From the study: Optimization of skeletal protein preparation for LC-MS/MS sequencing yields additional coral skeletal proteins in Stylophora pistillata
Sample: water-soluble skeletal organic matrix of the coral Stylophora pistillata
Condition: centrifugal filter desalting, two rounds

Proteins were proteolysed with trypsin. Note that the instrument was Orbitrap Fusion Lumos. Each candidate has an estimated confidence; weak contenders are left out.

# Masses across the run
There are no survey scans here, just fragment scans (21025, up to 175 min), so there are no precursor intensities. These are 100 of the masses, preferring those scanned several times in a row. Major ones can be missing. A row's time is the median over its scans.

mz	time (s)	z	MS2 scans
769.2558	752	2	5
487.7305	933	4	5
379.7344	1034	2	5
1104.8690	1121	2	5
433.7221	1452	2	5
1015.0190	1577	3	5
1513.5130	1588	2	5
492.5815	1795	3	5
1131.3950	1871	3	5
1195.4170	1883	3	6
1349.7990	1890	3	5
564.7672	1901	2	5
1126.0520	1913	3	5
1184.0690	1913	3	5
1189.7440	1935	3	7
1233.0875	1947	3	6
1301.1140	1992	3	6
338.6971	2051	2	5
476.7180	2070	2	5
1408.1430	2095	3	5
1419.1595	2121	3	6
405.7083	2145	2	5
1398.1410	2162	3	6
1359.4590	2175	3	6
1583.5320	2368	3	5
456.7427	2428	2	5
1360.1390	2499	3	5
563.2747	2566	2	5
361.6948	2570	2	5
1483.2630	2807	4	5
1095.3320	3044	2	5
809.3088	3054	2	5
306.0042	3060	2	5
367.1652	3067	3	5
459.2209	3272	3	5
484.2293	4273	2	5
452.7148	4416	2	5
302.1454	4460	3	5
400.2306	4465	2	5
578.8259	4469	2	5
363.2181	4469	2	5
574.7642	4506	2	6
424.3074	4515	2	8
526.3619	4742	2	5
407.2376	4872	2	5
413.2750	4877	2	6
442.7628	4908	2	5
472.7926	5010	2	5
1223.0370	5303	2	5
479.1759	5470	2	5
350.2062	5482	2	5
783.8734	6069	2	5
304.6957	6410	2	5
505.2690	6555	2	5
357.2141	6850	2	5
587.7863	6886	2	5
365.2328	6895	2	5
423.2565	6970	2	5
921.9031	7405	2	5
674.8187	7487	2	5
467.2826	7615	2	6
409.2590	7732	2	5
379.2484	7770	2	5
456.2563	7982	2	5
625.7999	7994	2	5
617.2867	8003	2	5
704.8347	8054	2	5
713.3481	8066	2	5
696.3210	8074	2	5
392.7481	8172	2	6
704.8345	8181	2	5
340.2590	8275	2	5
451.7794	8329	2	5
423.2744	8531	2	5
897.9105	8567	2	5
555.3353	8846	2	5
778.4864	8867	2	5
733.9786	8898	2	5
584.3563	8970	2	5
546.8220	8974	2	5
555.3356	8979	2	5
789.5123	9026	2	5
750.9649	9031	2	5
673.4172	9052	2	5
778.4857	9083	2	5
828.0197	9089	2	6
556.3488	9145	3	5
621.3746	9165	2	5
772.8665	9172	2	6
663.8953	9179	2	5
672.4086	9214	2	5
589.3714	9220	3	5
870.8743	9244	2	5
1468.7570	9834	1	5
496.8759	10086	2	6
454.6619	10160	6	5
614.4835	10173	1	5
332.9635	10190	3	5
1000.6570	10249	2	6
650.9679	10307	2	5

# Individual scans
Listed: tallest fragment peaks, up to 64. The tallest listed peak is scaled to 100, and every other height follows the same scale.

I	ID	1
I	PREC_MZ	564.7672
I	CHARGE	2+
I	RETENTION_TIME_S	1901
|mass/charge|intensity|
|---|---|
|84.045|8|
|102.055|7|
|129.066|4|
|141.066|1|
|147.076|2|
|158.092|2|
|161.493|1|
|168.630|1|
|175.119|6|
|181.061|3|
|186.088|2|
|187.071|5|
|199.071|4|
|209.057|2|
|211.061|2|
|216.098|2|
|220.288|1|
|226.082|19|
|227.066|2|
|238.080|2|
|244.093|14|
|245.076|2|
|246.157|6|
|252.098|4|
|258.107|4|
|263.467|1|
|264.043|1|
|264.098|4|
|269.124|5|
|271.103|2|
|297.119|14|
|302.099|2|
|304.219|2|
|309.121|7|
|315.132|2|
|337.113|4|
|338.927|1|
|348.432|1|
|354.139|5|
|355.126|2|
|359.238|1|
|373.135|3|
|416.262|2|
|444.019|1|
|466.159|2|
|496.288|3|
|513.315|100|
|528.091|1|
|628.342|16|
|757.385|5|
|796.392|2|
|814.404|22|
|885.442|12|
Best candidate: ENAGEDPGLAR 0.99
Explained peaks: 84.045 -> immonium E-H2O | 102.055 -> a1 | 129.066 -> internal AG | 158.092 -> y1-NH3 | 175.119 -> y1 | 186.088 -> internal NA | 187.071 -> internal GE | 216.098 -> a2 | 226.082 -> b2-H2O | 227.066 -> b2-NH3 | 244.093 -> b2 | 245.076 -> internal ED | 246.157 -> y2 | 258.107 -> internal AGE | 297.119 -> b3-H2O | 302.099 -> internal GED | 315.132 -> b3 | 354.139 -> b4-H2O | 355.126 -> b4-NH3 | 359.238 -> y3 | 373.135 -> internal AGED | 416.262 -> y4 | 496.288 -> y5-NH3 | 513.315 -> y5 | 628.342 -> y6 | 757.385 -> y7 | 796.392 -> y8-H2O | 814.404 -> y8 | 885.442 -> y9

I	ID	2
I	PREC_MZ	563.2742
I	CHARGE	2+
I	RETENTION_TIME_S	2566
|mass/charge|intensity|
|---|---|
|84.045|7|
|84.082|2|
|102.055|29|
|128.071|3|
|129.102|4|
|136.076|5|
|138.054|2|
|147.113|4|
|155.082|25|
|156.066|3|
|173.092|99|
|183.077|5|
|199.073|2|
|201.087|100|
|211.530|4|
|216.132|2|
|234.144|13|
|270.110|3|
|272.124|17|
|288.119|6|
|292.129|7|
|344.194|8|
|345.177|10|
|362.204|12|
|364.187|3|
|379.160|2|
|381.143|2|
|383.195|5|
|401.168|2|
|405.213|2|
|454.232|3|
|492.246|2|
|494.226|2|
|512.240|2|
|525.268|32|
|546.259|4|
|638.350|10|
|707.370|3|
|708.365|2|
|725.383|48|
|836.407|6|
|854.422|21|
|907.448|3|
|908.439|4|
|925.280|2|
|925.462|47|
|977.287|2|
Best candidate: AEAESLYQSK 0.99
Explained peaks: 84.045 -> immonium E-H2O | 84.082 -> immonium K-NH3 | 102.055 -> immonium E | 129.102 -> y1-H2O | 136.076 -> immonium Y | 147.113 -> y1 | 173.092 -> a2 | 183.077 -> b2-H2O | 201.087 -> b2 | 216.132 -> y2-H2O | 234.144 -> y2 | 270.110 -> internal AES-H2O | 272.124 -> b3 | 288.119 -> internal AES | 292.129 -> internal YQ | 344.194 -> y3-H2O | 345.177 -> y3-NH3 | 362.204 -> y3 | 364.187 -> internal SLY | 379.160 -> internal YQS | 401.168 -> b4 | 405.213 -> internal LYQ | 454.232 -> y8-H2O++ | 492.246 -> internal SLYQ | 525.268 -> y4 | 638.350 -> y5 | 707.370 -> y6-H2O | 725.383 -> y6 | 836.407 -> y7-H2O | 854.422 -> y7 | 907.448 -> y8-H2O | 908.439 -> y8-NH3 | 925.462 -> y8

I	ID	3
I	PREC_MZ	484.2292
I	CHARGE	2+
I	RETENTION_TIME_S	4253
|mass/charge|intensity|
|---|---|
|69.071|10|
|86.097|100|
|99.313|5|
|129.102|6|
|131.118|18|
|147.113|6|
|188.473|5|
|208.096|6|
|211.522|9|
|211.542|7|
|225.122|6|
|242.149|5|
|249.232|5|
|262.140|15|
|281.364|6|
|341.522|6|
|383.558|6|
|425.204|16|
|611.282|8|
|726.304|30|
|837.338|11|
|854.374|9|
Best candidate: IQDWYDK 0.99
Explained peaks: 86.097 -> immonium L/I | 129.102 -> y1-H2O | 147.113 -> y1 | 225.122 -> b2-NH3 | 242.149 -> b2 | 262.140 -> y2 | 425.204 -> y3 | 611.282 -> y4 | 726.304 -> y5 | 837.338 -> y6-NH3 | 854.374 -> y6

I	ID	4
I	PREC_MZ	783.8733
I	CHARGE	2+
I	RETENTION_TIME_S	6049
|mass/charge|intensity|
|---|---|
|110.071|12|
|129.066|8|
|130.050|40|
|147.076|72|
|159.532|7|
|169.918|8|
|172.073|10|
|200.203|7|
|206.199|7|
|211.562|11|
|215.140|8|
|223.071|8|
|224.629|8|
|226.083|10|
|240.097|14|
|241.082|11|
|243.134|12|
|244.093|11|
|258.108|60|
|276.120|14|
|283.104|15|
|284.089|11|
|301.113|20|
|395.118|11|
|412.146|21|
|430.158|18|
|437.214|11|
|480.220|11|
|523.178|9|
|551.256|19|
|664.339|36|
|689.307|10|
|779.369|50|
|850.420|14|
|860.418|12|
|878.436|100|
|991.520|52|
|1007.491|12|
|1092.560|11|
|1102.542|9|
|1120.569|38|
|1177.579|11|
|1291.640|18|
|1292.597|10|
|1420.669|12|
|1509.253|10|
Best candidate: LGEHNIDVLEGNEQ 0.99
Explained peaks: 110.071 -> immonium H | 129.066 -> y1-H2O | 130.050 -> y1-NH3 | 147.076 -> y1 | 172.073 -> internal GN | 215.140 -> internal LE-CO | 226.083 -> internal NE-H2O | 243.134 -> internal LE | 244.093 -> internal NE | 258.108 -> y2-H2O | 276.120 -> y2 | 283.104 -> internal EGN-H2O | 301.113 -> internal EGN | 430.158 -> y4-NH3 | 437.214 -> b4 | 480.220 -> internal HNID | 551.256 -> b5 | 664.339 -> b6 | 689.307 -> y6 | 779.369 -> b7 | 860.418 -> b8-H2O | 878.436 -> b8 | 991.520 -> b9 | 1102.542 -> b10-H2O | 1120.569 -> b10 | 1177.579 -> b11 | 1291.640 -> b12 | 1420.669 -> b13

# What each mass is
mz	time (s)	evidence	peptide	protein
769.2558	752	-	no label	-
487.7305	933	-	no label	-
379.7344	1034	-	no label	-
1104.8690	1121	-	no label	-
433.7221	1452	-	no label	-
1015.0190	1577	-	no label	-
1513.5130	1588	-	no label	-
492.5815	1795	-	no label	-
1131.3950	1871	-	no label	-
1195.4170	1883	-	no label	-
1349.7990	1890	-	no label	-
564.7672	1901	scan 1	ENAGEDPGLAR	DCD of Homo sapiens, a contaminant
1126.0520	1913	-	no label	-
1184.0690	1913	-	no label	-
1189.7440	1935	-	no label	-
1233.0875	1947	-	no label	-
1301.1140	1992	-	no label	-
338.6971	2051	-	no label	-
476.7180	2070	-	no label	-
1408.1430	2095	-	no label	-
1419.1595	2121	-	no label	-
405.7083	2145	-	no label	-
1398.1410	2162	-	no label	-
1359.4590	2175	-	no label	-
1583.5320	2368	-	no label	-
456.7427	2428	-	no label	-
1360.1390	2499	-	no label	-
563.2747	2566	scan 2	AEAESLYQSK	KRT1 of Homo sapiens (or a close relative), a contaminant
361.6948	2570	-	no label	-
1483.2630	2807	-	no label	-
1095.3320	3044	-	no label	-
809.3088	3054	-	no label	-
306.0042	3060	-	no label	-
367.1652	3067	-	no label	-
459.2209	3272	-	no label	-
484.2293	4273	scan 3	IQDWYDK	KRT9 of Homo sapiens (or a close relative), a contaminant
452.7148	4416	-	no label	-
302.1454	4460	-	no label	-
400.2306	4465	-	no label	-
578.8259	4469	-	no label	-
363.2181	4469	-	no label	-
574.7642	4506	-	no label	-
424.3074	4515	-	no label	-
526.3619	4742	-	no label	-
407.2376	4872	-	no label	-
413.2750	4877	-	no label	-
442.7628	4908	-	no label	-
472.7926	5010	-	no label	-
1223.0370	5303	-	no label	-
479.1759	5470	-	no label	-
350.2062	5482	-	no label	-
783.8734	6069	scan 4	LGEHNIDVLEGNEQ	Trypsin (P00761) of Sus scrofa, a contaminant
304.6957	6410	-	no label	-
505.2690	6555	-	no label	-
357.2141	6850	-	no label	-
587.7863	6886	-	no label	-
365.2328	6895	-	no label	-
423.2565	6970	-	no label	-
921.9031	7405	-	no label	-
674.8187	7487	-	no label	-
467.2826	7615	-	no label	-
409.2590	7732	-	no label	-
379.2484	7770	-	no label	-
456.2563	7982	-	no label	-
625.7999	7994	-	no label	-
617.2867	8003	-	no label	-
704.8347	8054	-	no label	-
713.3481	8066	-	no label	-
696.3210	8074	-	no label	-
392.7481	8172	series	probably an ethoxylated polymer, one of a series 44.026 Da apart in neutral mass	-
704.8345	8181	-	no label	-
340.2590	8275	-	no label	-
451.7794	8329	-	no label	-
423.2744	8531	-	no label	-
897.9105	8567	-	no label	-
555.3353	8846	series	probably an ethoxylated polymer, one of a series 44.026 Da apart in neutral mass	-
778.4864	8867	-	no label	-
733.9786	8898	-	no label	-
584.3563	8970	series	probably an ethoxylated polymer, one of a series 44.026 Da apart in neutral mass	-
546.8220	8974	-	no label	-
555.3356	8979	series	probably an ethoxylated polymer, one of a series 44.026 Da apart in neutral mass	-
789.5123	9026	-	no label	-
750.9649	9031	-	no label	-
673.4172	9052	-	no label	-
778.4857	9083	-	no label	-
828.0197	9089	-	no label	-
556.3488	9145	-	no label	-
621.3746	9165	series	probably an ethoxylated polymer, one of a series 44.026 Da apart in neutral mass	-
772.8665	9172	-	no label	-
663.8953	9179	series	probably an ethoxylated polymer, one of a series 44.026 Da apart in neutral mass	-
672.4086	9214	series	probably an ethoxylated polymer, one of a series 44.026 Da apart in neutral mass	-
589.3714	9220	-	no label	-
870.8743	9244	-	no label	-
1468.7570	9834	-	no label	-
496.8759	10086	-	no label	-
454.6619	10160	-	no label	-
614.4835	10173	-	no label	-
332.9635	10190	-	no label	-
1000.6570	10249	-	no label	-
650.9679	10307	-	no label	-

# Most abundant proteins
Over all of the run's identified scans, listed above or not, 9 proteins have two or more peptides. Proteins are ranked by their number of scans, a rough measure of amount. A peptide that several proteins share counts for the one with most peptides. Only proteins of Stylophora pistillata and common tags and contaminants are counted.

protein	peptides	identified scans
Trypsin (P00761, Sus scrofa), a common contaminant	13	88
Keratin, type I cytoskeletal 9 (KRT9, P35527, Homo sapiens), a common contaminant	12	40
Keratin, type II cytoskeletal 1 (KRT1, P04264, Homo sapiens), a common contaminant	14	34
Keratin, type I cytoskeletal 10 (KRT10, P13645, Homo sapiens), a common contaminant	11	24
Keratin, type II cytoskeletal 2 epidermal (KRT2, P35908, Homo sapiens), a common contaminant	8	11
Keratin, type II cytoskeletal 5 (KRT5, P13647, Homo sapiens), a common contaminant	5	6
Dermcidin (DCD, P81605, Homo sapiens), a common contaminant	3	6
Ovalbumin (SERPINB14, P01012, Gallus gallus), a common contaminant	3	4
Keratin, type I cytoskeletal 14 (KRT14, P02533, Homo sapiens), a common contaminant	3	3